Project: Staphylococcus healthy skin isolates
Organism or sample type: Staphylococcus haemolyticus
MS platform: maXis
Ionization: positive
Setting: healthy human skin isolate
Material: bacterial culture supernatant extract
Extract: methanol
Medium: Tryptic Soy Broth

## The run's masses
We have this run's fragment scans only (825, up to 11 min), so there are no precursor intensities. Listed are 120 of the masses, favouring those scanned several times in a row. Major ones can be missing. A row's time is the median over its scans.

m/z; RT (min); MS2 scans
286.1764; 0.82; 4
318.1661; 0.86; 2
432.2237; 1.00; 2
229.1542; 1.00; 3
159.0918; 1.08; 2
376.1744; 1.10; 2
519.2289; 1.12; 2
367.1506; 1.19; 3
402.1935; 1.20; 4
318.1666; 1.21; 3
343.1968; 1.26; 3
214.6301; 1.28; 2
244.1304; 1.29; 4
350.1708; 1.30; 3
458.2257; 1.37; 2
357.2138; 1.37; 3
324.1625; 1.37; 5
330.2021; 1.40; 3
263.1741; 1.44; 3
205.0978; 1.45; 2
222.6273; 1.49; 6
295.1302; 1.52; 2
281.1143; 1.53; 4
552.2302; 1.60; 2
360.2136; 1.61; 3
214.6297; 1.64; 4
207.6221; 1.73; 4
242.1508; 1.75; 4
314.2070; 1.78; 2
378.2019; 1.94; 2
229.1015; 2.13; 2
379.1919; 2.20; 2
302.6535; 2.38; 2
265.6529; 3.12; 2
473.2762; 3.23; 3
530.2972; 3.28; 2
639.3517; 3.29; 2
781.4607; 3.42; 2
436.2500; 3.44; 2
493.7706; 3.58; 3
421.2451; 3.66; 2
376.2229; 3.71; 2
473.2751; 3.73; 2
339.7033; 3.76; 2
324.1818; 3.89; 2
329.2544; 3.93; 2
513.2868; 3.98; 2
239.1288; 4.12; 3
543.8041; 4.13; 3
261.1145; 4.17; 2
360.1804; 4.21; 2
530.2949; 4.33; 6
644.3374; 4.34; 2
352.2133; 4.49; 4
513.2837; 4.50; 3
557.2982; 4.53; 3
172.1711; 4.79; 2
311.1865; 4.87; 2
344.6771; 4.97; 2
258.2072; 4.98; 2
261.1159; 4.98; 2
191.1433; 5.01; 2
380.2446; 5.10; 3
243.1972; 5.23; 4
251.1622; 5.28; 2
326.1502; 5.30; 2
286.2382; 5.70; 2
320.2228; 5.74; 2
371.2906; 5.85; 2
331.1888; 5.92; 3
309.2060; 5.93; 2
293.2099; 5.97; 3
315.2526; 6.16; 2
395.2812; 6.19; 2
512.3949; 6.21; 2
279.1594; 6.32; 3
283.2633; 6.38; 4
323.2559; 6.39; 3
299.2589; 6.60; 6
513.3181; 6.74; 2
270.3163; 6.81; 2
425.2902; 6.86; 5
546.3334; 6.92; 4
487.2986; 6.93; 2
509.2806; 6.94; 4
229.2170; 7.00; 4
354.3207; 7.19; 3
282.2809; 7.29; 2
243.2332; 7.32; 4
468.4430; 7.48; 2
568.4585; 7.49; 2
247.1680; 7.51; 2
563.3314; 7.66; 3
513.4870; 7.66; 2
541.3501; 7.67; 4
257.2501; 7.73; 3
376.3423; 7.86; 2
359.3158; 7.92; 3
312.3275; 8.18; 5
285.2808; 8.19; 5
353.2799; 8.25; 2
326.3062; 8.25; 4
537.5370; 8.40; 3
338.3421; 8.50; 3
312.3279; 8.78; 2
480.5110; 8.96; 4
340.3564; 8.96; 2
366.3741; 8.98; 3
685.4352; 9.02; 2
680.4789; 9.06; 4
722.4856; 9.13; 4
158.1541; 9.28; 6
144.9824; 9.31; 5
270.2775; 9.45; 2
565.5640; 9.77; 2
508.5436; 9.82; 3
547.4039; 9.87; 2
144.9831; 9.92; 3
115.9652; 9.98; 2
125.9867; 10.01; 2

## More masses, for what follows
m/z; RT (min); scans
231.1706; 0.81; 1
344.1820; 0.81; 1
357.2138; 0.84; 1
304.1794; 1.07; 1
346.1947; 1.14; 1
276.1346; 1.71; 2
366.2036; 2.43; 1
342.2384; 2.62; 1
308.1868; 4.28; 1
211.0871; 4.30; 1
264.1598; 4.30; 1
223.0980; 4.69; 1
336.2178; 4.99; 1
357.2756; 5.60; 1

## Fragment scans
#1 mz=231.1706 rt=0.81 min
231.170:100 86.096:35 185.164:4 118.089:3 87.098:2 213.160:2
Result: Tentatively H-Ile-Val-OH, CCC(C)C(N)C(=O)NC(C(=O)O)C(C)C or a related isomer (C11H22N2O3, [M+H]+). Class: Carboxylic acids and derivatives.
Fragment ions: m/z 231.170 C11H23N2O3+ (precursor) | m/z 213.160 C11H21N2O2+ | m/z 185.164 C10H21N2O+ | m/z 86.096 C5H12N+

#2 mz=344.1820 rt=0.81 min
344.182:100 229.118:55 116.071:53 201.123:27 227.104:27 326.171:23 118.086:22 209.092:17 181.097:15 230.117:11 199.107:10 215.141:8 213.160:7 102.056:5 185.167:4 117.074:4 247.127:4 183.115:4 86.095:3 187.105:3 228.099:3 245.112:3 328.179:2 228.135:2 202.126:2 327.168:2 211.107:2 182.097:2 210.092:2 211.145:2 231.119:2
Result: Tentatively Val-Glu-Pro, CC(C)C(N)C(=O)NC(CCC(=O)O)C(=O)N1CCCC1C(=O)O or a related isomer (C15H25N3O6, [M+H]+). Class: Carboxylic acids and derivatives.
Fragment ions: m/z 344.182 C15H26N3O6+ (precursor) | m/z 326.171 C15H24N3O5+ | m/z 247.127 C10H19N2O5+ | m/z 245.112 C10H17N2O5+ | m/z 230.117 C14H16NO2+ | m/z 229.118 C10H17N2O4+ | m/z 228.135 C10H18N3O3+ | m/z 227.104 C10H15N2O4+ | m/z 213.160 C11H21N2O2+ | m/z 209.092 C10H13N2O3+ | m/z 201.123 C9H17N2O3+ | m/z 199.107 C9H15N2O3+ | m/z 185.167 C10H21N2O+ | m/z 183.115 C14H15+ | m/z 181.097 C9H13N2O2+ | m/z 118.086 C5H12NO2+ | m/z 116.071 C5H10NO2+ | m/z 102.056 C4H8NO2+ | m/z 86.095 C5H12N+

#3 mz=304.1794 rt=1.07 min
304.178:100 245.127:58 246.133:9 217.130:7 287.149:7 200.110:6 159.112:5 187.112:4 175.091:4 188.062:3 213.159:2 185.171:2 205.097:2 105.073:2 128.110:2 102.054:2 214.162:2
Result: Tentatively N=C(N)NCCCC1NC(=O)C(Cc2ccccc2)NC1=O or a related isomer (C15H21N5O2, [M+H]+). Class: Carboxylic acids and derivatives.
Fragment ions: m/z 304.178 C15H22N5O2+ (precursor) | m/z 287.149 C15H19N4O2+ | m/z 245.127 C14H17N2O2+ | m/z 159.112 C7H15N2O2+

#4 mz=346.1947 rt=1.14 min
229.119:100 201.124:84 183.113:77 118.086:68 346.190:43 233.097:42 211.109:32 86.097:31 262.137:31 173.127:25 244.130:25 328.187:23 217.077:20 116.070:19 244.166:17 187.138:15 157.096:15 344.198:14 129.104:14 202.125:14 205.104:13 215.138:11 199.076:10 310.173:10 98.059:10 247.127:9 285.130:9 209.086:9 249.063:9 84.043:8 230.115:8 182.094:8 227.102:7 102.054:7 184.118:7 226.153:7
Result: Tentatively Glu-Val-Val, CC(C)C(NC(=O)C(NC(=O)C(N)CCC(=O)O)C(C)C)C(=O)O or a related isomer (C15H27N3O6, [M+H]+).
Candidates for C15H27N3O6 [M+H]+, with the chance of each: Glu-Val-Val, CC(C)C(NC(=O)C(NC(=O)C(N)CCC(=O)O)C(C)C)C(=O)O, p=36% | something else, p=64%
Fragment ions: m/z 328.187 C15H26N3O5+ | m/z 310.173 C15H24N3O4+ | m/z 285.130 C14H21O6+ | m/z 262.137 C10H20N3O5+ | m/z 247.127 C10H19N2O5+ | m/z 244.166 C11H22N3O3+ | m/z 244.130 C10H18N3O4+ | m/z 229.119 C10H17N2O4+ | m/z 227.102 C10H15N2O4+ | m/z 226.153 C11H20N3O2+ | m/z 215.138 C10H19N2O3+ | m/z 211.109 C10H15N2O3+ | m/z 201.124 C9H17N2O3+ | m/z 199.076 C13H11O2+ | m/z 183.113 C9H15N2O2+ | m/z 182.094 C13H12N+ | m/z 173.127 C8H17N2O2+ | m/z 157.096 C7H13N2O2+ | m/z 118.086 C5H12NO2+ | m/z 116.070 C5H10NO2+ | m/z 102.054 C4H8NO2+ | m/z 98.059 C5H8NO+ | m/z 86.097 C5H12N+ | m/z 84.043 C4H6NO+

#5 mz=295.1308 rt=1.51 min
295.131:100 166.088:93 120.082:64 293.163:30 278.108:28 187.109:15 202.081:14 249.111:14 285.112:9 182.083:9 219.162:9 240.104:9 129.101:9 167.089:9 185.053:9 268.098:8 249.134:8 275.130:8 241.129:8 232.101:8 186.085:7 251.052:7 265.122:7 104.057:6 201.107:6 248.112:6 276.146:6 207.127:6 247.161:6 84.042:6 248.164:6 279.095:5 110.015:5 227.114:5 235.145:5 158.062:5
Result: [M+H]+ of C14H18N2O5; best candidate, uncertain: Glutamylphenylalanine, NC(CCC(=O)NC(Cc1ccccc1)C(=O)O)C(=O)O. Class: Carboxylic acids and derivatives.
Candidates for C14H18N2O5 [M+H]+, with the chance of each: Glutamylphenylalanine, NC(CCC(=O)NC(Cc1ccccc1)C(=O)O)C(=O)O, p=58% | 4-amino-4-[(1-carboxy-2-phenylethyl)carbamoyl]butanoic acid, NC(CCC(=O)O)C(=O)NC(Cc1ccccc1)C(=O)O, p=3% | something else, p=39%
Fragment ions: m/z 295.131 C14H19N2O5+ (precursor) | m/z 279.095 C13H15N2O5+ | m/z 187.109 C8H15N2O3+ | m/z 185.053 C7H9N2O4+ | m/z 166.088 C9H12NO2+ | m/z 129.101 C6H13N2O+ | m/z 120.082 C8H10N+

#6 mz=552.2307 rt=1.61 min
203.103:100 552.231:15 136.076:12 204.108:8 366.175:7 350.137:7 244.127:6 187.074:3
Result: Tentatively CC(NC(=O)C(N)CC(=O)O)C(=O)NC(Cc1ccc(O)cc1)C(=O)N1CCCC1C(=O)NC(CO)C(=O)O or a related isomer (C24H33N5O10, [M+H]+). Class: Polypeptides.
Fragment ions: m/z 552.231 C24H34N5O10+ (precursor) | m/z 203.103 C8H15N2O4+ | m/z 136.076 C8H10NO+

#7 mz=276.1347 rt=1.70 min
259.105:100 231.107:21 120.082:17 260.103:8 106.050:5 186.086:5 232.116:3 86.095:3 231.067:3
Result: Tentatively Cyclo(S-Phe-S-Gln), NC(=O)CCC1NC(=O)C(Cc2ccccc2)NC1=O or a related isomer (C14H17N3O3, [M+H]+). Class: Carboxylic acids and derivatives.
Fragment ions: m/z 260.103 C13H14N3O3+ | m/z 259.105 C14H15N2O3+ | m/z 186.086 C7H12N3O3+ | m/z 120.082 C8H10N+ | m/z 106.050 C3H8NO3+

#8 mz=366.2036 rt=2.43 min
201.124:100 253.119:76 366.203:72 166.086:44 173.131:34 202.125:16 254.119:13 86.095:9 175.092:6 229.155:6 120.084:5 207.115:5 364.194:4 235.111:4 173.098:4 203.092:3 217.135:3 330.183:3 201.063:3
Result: Tentatively Leu-Ser-Phe, CC(C)CC(N)C(=O)NC(CO)C(=O)NC(Cc1ccccc1)C(=O)O or a related isomer (C18H27N3O5, [M+H]+). Class: Polypeptides.
Candidates for C18H27N3O5 [M+H]+, with the chance of each: Leu-Ser-Phe, CC(C)CC(N)C(=O)NC(CO)C(=O)NC(Cc1ccccc1)C(=O)O, p=31% | Ile-Ser-Phe, CCC(C)C(N)C(=O)NC(CO)C(=O)NC(Cc1ccccc1)C(=O)O, p=10% | something else, p=59%
Fragment ions: m/z 366.203 C18H28N3O5+ (precursor) | m/z 235.111 C17H15O+ | m/z 229.155 C11H21N2O3+ | m/z 207.115 C16H15+ | m/z 201.124 C9H17N2O3+ | m/z 173.131 C13H17+ | m/z 166.086 C9H12NO2+ | m/z 86.095 C5H12N+

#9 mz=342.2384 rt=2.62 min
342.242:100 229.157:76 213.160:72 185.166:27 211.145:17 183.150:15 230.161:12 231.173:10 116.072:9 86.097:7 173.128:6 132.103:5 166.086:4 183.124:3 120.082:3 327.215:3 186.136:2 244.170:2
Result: Tentatively diprotin A, CCC(C)C(N)C(=O)N1CCCC1C(=O)NC(C(=O)O)C(C)CC or a related isomer (C17H31N3O4, [M+H]+). Class: Carboxylic acids and derivatives.
Candidates for C17H31N3O4 [M+H]+, with the chance of each: diprotin A, CCC(C)C(N)C(=O)N1CCCC1C(=O)NC(C(=O)O)C(C)CC, p=15% | something else, p=85%
Fragment ions: m/z 342.242 C17H32N3O4+ (precursor) | m/z 231.173 C16H23O+ | m/z 213.160 C11H21N2O2+ | m/z 185.166 C10H21N2O+ | m/z 183.150 C10H19N2O+ | m/z 173.128 C8H17N2O2+ | m/z 166.086 C9H12NO2+ | m/z 132.103 C6H14NO2+ | m/z 116.072 C5H10NO2+ | m/z 86.097 C5H12N+

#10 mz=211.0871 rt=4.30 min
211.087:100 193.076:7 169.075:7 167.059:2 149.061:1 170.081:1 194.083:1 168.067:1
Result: Likely 1-acetyl beta carboline, CC(=O)c1nccc2c1[nH]c1ccccc12 (C13H10N2O, [M+H]+).
Candidates for C13H10N2O [M+H]+, with the chance of each: 1-acetyl beta carboline, CC(=O)c1nccc2c1[nH]c1ccccc12, p=72% | 1-(3H-benzo[e]benzimidazol-2-yl)ethanone, CC(=O)c1nc2c(ccc3ccccc32)[nH]1, p=5% | something else, p=23%
Fragment ions: m/z 211.087 C13H11N2O+ (precursor) | m/z 193.076 C13H9N2+ | m/z 169.075 C11H9N2+ | m/z 167.059 C11H7N2+

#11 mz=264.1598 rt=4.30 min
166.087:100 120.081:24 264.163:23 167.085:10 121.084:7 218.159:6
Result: Tentative: Phe-C6:0 (C15H21NO3, [M+H]+), CCCCCC(=O)NC(Cc1ccccc1)C(=O)O, or a close isomer.
Fragment ions: m/z 167.085 C13H11+ | m/z 166.087 C9H12NO2+ | m/z 120.081 C8H10N+

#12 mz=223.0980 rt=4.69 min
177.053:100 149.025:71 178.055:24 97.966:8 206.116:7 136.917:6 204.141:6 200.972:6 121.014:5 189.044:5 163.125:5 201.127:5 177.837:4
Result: Likely Diethyl phthalate, CCOC(=O)c1ccccc1C(=O)OCC (C12H14O4, [M+H]+). A better scan would help confirm this.
Candidates for C12H14O4 [M+H]+, with the chance of each: Diethyl phthalate, CCOC(=O)c1ccccc1C(=O)OCC, p=89% | something else, p=11%
Fragment ions: m/z 177.053 C10H9O3+ | m/z 149.025 C8H5O3+

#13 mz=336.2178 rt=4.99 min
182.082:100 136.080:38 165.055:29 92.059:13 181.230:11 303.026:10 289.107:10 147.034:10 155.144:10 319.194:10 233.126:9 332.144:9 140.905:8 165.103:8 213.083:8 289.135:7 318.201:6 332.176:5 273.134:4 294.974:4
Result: [M+H]+ of C19H29NO4; best candidate, uncertain: C10:0 N-Acyl Tyrosine, CCCCCCCCCC(=O)NC(Cc1ccc(O)cc1)C(=O)O. Class: Carboxylic acids and derivatives.
Candidates for C19H29NO4 [M+H]+, with the chance of each: C10:0 N-Acyl Tyrosine, CCCCCCCCCC(=O)NC(Cc1ccc(O)cc1)C(=O)O, p=52% | something else, p=48%
Fragment ions: m/z 319.194 C19H27O4+ | m/z 182.082 C9H12NO3+ | m/z 165.055 C9H9O3+ | m/z 155.144 C10H19O+

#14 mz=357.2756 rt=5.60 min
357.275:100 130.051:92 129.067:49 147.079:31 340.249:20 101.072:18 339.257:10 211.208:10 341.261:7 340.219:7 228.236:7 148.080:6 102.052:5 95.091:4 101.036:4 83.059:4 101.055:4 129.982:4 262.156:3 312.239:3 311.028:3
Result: Tentatively Gln-C14:0, CCCCCCCCCCCCCC(=O)NC(CCC(N)=O)C(=O)O or a related isomer (C19H36N2O4, [M+H]+). Class: Carboxylic acids and derivatives.
Fragment ions: m/z 357.275 C19H37N2O4+ (precursor) | m/z 340.249 C19H34NO4+ | m/z 211.208 C14H27O+ | m/z 147.079 C10H11O+ | m/z 130.051 C5H8NO3+ | m/z 129.067 C5H9N2O2+ | m/z 101.072 C4H9N2O+ | m/z 101.036 C3H5N2O2+ | m/z 83.059 C4H7N2+

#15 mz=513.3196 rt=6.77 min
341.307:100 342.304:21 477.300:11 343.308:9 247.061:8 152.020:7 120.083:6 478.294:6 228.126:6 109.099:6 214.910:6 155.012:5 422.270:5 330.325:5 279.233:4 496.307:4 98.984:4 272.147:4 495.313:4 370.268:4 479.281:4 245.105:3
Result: Probably LPG 18:0, C24H49O9P, as [M+H]+.
Fragment ions: m/z 495.313 C24H48O8P+ | m/z 477.300 C24H46O7P+ | m/z 341.307 C21H41O3+ | m/z 279.233 C18H31O2+ | m/z 98.984 H4O4P+

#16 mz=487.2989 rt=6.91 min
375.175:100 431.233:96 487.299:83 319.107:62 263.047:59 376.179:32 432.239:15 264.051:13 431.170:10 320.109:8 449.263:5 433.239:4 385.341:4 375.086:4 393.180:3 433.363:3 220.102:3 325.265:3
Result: [M+H]+ of C29H43O4P; best candidate, uncertain: CC(C)(C)c1cc2c(c(C(C)(C)C)c1)OP(=O)(O)Oc1c(cc(C(C)(C)C)cc1C(C)(C)C)C2. Class: Organic phosphoric acids and derivatives.
Candidates for C29H43O4P [M+H]+, with the chance of each: CC(C)(C)c1cc2c(c(C(C)(C)C)c1)OP(=O)(O)Oc1c(cc(C(C)(C)C)cc1C(C)(C)C)C2, p=55% | COP1(=O)Oc2c(cc(C(C)(C)C)cc2C(C)(C)C)-c2cc(C(C)(C)C)cc(C(C)(C)C)c2O1, p=3% | CC(C)(C)c1cc(C(C)(C)C)c2cc1Cc1cc(c(C(C)(C)C)cc1C(C)(C)C)OP(=O)(O)O2, p=3% | something else, p=39%
Fragment ions: m/z 431.233 C25H36O4P+ | m/z 375.175 C21H28O4P+ | m/z 319.107 C17H20O4P+

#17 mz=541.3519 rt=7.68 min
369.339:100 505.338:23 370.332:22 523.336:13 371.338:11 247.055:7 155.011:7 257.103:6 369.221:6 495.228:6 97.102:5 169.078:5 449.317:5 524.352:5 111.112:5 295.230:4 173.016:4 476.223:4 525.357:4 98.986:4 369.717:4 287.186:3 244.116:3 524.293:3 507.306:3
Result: Probably LPG 20:0, C26H53O9P, as [M+H]+. A better scan would help confirm this.
Fragment ions: m/z 523.336 C26H52O8P+ | m/z 369.339 C23H45O3+ | m/z 295.230 C18H31O3+ | m/z 257.103 C12H17O6+ | m/z 97.102 C7H13+

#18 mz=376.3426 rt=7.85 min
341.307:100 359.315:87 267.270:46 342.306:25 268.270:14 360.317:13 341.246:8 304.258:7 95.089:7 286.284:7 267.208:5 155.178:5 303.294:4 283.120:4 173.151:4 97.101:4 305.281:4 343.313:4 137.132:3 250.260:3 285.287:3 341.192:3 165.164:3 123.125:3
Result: Probably MG 18:0, C21H42O4, as [M+NH4]+.
Fragment ions: m/z 359.315 C21H43O4+ | m/z 341.307 C21H41O3+ | m/z 267.270 C18H35O+ | m/z 155.178 C11H23+

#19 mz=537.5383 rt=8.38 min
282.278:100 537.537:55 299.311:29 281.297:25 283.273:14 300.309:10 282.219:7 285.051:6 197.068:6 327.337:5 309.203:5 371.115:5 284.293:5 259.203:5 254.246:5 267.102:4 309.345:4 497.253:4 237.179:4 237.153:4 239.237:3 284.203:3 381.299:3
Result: Tentatively N-[2-(hexadecanoylamino)ethyl]hexadecanamide, CCCCCCCCCCCCCCCC(=O)NCCNC(=O)CCCCCCCCCCCCCCC or a related isomer (C34H68N2O2, [M+H]+). Class: Fatty Acyls.
Fragment ions: m/z 537.537 C34H69N2O2+ (precursor) | m/z 327.337 C20H43N2O+ | m/z 284.293 C18H38NO+ | m/z 283.273 C17H35N2O+ | m/z 282.278 C18H36NO+ | m/z 281.297 C18H37N2+ | m/z 259.203 C18H27O+ | m/z 254.246 C16H32NO+

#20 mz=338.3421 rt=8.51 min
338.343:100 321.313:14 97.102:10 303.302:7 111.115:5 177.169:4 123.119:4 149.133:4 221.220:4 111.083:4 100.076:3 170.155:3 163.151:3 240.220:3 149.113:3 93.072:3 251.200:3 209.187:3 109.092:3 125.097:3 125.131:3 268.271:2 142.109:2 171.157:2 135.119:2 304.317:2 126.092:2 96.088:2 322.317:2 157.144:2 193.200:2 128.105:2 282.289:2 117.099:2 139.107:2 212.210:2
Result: Probably FA 22:1 amide, C22H43NO, as [M+H]+.

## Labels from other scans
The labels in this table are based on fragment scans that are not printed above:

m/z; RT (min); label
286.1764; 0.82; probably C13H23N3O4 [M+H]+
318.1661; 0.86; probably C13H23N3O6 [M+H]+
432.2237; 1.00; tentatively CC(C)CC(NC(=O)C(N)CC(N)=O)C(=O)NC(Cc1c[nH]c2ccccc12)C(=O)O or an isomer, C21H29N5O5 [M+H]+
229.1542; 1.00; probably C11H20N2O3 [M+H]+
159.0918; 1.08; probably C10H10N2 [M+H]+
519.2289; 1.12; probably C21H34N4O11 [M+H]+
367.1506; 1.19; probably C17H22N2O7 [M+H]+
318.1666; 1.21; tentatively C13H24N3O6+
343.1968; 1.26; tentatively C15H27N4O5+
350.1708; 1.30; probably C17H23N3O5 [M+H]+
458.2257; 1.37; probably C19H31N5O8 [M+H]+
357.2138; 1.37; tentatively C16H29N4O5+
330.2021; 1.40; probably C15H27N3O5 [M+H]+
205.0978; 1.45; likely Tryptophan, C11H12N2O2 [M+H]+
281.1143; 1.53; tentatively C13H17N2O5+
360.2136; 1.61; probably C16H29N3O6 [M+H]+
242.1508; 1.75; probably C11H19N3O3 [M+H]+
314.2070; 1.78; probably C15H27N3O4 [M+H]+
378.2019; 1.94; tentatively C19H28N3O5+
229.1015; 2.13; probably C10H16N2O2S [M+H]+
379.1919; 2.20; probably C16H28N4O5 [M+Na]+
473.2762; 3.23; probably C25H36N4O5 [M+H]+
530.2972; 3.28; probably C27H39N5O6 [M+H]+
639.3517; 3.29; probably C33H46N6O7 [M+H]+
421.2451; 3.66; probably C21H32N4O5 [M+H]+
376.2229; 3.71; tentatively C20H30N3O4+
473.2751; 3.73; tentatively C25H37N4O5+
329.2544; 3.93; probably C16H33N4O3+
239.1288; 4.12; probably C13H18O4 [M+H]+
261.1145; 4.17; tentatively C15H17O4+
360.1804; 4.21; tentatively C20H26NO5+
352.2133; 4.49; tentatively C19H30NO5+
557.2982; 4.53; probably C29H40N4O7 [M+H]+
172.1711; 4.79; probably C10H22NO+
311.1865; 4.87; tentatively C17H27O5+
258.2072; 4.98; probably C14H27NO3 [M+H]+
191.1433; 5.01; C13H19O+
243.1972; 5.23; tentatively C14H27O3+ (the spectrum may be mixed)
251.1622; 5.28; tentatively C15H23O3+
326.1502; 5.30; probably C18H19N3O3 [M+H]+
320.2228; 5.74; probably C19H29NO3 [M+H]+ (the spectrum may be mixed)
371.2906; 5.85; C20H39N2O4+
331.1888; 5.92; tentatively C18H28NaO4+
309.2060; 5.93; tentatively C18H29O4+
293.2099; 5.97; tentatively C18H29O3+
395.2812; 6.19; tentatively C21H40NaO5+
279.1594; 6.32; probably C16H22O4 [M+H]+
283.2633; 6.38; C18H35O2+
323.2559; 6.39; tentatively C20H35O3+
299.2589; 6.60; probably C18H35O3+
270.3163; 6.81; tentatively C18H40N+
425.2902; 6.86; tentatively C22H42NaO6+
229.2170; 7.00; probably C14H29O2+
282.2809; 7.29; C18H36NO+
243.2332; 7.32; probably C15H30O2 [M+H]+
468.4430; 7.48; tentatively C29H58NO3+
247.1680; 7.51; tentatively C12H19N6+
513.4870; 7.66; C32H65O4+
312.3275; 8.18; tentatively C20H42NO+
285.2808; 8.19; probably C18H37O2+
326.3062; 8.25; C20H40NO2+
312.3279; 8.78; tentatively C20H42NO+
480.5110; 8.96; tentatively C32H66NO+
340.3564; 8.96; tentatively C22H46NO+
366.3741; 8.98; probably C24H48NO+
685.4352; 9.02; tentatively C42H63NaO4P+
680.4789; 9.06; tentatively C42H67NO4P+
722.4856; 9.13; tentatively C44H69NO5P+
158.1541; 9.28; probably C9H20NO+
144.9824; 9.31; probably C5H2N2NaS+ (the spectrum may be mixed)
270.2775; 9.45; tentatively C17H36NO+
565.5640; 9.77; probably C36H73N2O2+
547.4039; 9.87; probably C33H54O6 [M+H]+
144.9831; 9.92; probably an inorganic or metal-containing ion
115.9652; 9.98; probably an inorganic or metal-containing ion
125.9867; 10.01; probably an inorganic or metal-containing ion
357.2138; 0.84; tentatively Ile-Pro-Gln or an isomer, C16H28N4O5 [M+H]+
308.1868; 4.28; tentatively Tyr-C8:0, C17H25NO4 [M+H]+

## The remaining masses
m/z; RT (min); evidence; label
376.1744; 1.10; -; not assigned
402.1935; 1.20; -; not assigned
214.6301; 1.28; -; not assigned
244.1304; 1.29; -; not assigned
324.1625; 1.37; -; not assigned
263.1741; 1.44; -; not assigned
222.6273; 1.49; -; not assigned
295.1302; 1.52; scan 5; tentatively Glutamylphenylalanine, C14H18N2O5 [M+H]+
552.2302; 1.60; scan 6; tentatively CC(NC(=O)C(N)CC(=O)O)C(=O)NC(Cc1ccc(O)cc1)C(=O)N1CCCC1C(=O)NC(CO)C(=O)O or an isomer, C24H33N5O10 [M+H]+
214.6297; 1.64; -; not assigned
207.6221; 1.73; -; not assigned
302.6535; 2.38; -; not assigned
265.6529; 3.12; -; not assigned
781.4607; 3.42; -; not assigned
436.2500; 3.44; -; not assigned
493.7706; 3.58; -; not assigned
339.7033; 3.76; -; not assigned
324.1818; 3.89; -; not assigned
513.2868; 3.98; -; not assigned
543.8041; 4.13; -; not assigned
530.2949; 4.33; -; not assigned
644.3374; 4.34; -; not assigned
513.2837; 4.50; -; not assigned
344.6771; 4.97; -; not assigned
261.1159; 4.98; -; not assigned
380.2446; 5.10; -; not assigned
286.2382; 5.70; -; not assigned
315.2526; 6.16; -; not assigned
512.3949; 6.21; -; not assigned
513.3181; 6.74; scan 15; likely LPG 18:0, C24H49O9P [M+H]+
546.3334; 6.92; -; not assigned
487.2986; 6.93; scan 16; tentatively CC(C)(C)c1cc2c(c(C(C)(C)C)c1)OP(=O)(O)Oc1c(cc(C(C)(C)C)cc1C(C)(C)C)C2, C29H43O4P [M+H]+, usually a lab contaminant
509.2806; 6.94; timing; probably [M+Na]+ of the molecule that gives 487.2986 (C29H43O4P), usually a lab contaminant
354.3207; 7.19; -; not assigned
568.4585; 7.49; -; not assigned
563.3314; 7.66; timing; probably [M+Na]+ of the molecule that gives 541.3501 (likely LPG 20:0)
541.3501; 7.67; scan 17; likely LPG 20:0, C26H53O9P [M+H]+
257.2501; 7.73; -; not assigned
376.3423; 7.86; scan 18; likely MG 18:0, C21H42O4 [M+NH4]+
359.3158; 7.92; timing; probably [M+H]+ of the molecule that gives 376.3423 (likely MG 18:0)
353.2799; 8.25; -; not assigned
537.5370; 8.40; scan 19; tentatively N-[2-(hexadecanoylamino)ethyl]hexadecanamide or an isomer, C34H68N2O2 [M+H]+, usually a lab contaminant
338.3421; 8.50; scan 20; likely FA 22:1 amide, C22H43NO [M+H]+, usually a lab contaminant
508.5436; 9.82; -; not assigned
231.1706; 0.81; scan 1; tentatively H-Ile-Val-OH or an isomer, C11H22N2O3 [M+H]+
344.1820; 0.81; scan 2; tentatively Val-Glu-Pro or an isomer, C15H25N3O6 [M+H]+
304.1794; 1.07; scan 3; tentatively N=C(N)NCCCC1NC(=O)C(Cc2ccccc2)NC1=O or an isomer, C15H21N5O2 [M+H]+
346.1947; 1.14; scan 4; tentatively Glu-Val-Val or an isomer, C15H27N3O6 [M+H]+
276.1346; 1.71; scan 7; tentatively Cyclo(S-Phe-S-Gln) or an isomer, C14H17N3O3 [M+H]+
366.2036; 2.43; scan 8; tentatively Leu-Ser-Phe or an isomer, C18H27N3O5 [M+H]+
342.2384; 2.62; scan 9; tentatively diprotin A or an isomer, C17H31N3O4 [M+H]+
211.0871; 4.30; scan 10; likely 1-acetyl beta carboline, C13H10N2O [M+H]+
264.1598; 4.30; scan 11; tentatively Phe-C6:0 or an isomer, C15H21NO3 [M+H]+
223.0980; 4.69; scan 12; likely Diethyl phthalate, C12H14O4 [M+H]+, usually a lab contaminant
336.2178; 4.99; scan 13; tentatively C10:0 N-Acyl Tyrosine, C19H29NO4 [M+H]+
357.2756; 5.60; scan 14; tentatively Gln-C14:0 or an isomer, C19H36N2O4 [M+H]+

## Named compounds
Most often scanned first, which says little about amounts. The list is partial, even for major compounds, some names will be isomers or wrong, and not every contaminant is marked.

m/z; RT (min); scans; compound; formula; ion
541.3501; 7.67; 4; likely LPG 20:0; C26H53O9P; [M+H]+
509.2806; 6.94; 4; tentatively CC(C)(C)c1cc2c(c(C(C)(C)C)c1)OP(=O)(O)Oc1c(cc(C(C)(C)C)cc1C(C)(C)C)C2, usually a lab contaminant; C29H43O4P; probably [M+Na]+
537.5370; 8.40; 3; tentatively N-[2-(hexadecanoylamino)ethyl]hexadecanamide or an isomer, usually a lab contaminant; C34H68N2O2; [M+H]+
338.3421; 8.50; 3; likely FA 22:1 amide, usually a lab contaminant; C22H43NO; [M+H]+
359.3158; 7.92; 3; likely MG 18:0; C21H42O4; probably [M+H]+
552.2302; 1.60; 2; tentatively CC(NC(=O)C(N)CC(=O)O)C(=O)NC(Cc1ccc(O)cc1)C(=O)N1CCCC1C(=O)NC(CO)C(=O)O or an isomer; C24H33N5O10; [M+H]+
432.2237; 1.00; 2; tentatively CC(C)CC(NC(=O)C(N)CC(N)=O)C(=O)NC(Cc1c[nH]c2ccccc12)C(=O)O or an isomer; C21H29N5O5; [M+H]+
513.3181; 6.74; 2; likely LPG 18:0; C24H49O9P; [M+H]+
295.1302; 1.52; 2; tentatively Glutamylphenylalanine; C14H18N2O5; [M+H]+
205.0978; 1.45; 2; likely Tryptophan; C11H12N2O2; [M+H]+
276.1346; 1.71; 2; tentatively Cyclo(S-Phe-S-Gln) or an isomer; C14H17N3O3; [M+H]+
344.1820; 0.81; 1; tentatively Val-Glu-Pro or an isomer; C15H25N3O6; [M+H]+
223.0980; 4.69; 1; likely Diethyl phthalate, usually a lab contaminant; C12H14O4; [M+H]+
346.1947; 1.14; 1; tentatively Glu-Val-Val or an isomer; C15H27N3O6; [M+H]+
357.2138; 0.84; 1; tentatively Ile-Pro-Gln or an isomer; C16H28N4O5; [M+H]+
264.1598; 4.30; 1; tentatively Phe-C6:0 or an isomer; C15H21NO3; [M+H]+
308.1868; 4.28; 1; tentatively Tyr-C8:0; C17H25NO4; [M+H]+
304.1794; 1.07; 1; tentatively N=C(N)NCCCC1NC(=O)C(Cc2ccccc2)NC1=O or an isomer; C15H21N5O2; [M+H]+
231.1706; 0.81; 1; tentatively H-Ile-Val-OH or an isomer; C11H22N2O3; [M+H]+
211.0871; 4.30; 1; likely 1-acetyl beta carboline; C13H10N2O; [M+H]+
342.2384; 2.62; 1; tentatively diprotin A or an isomer; C17H31N3O4; [M+H]+
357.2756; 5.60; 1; tentatively Gln-C14:0 or an isomer; C19H36N2O4; [M+H]+
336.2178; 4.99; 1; tentatively C10:0 N-Acyl Tyrosine; C19H29NO4; [M+H]+
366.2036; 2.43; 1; tentatively Leu-Ser-Phe or an isomer; C18H27N3O5; [M+H]+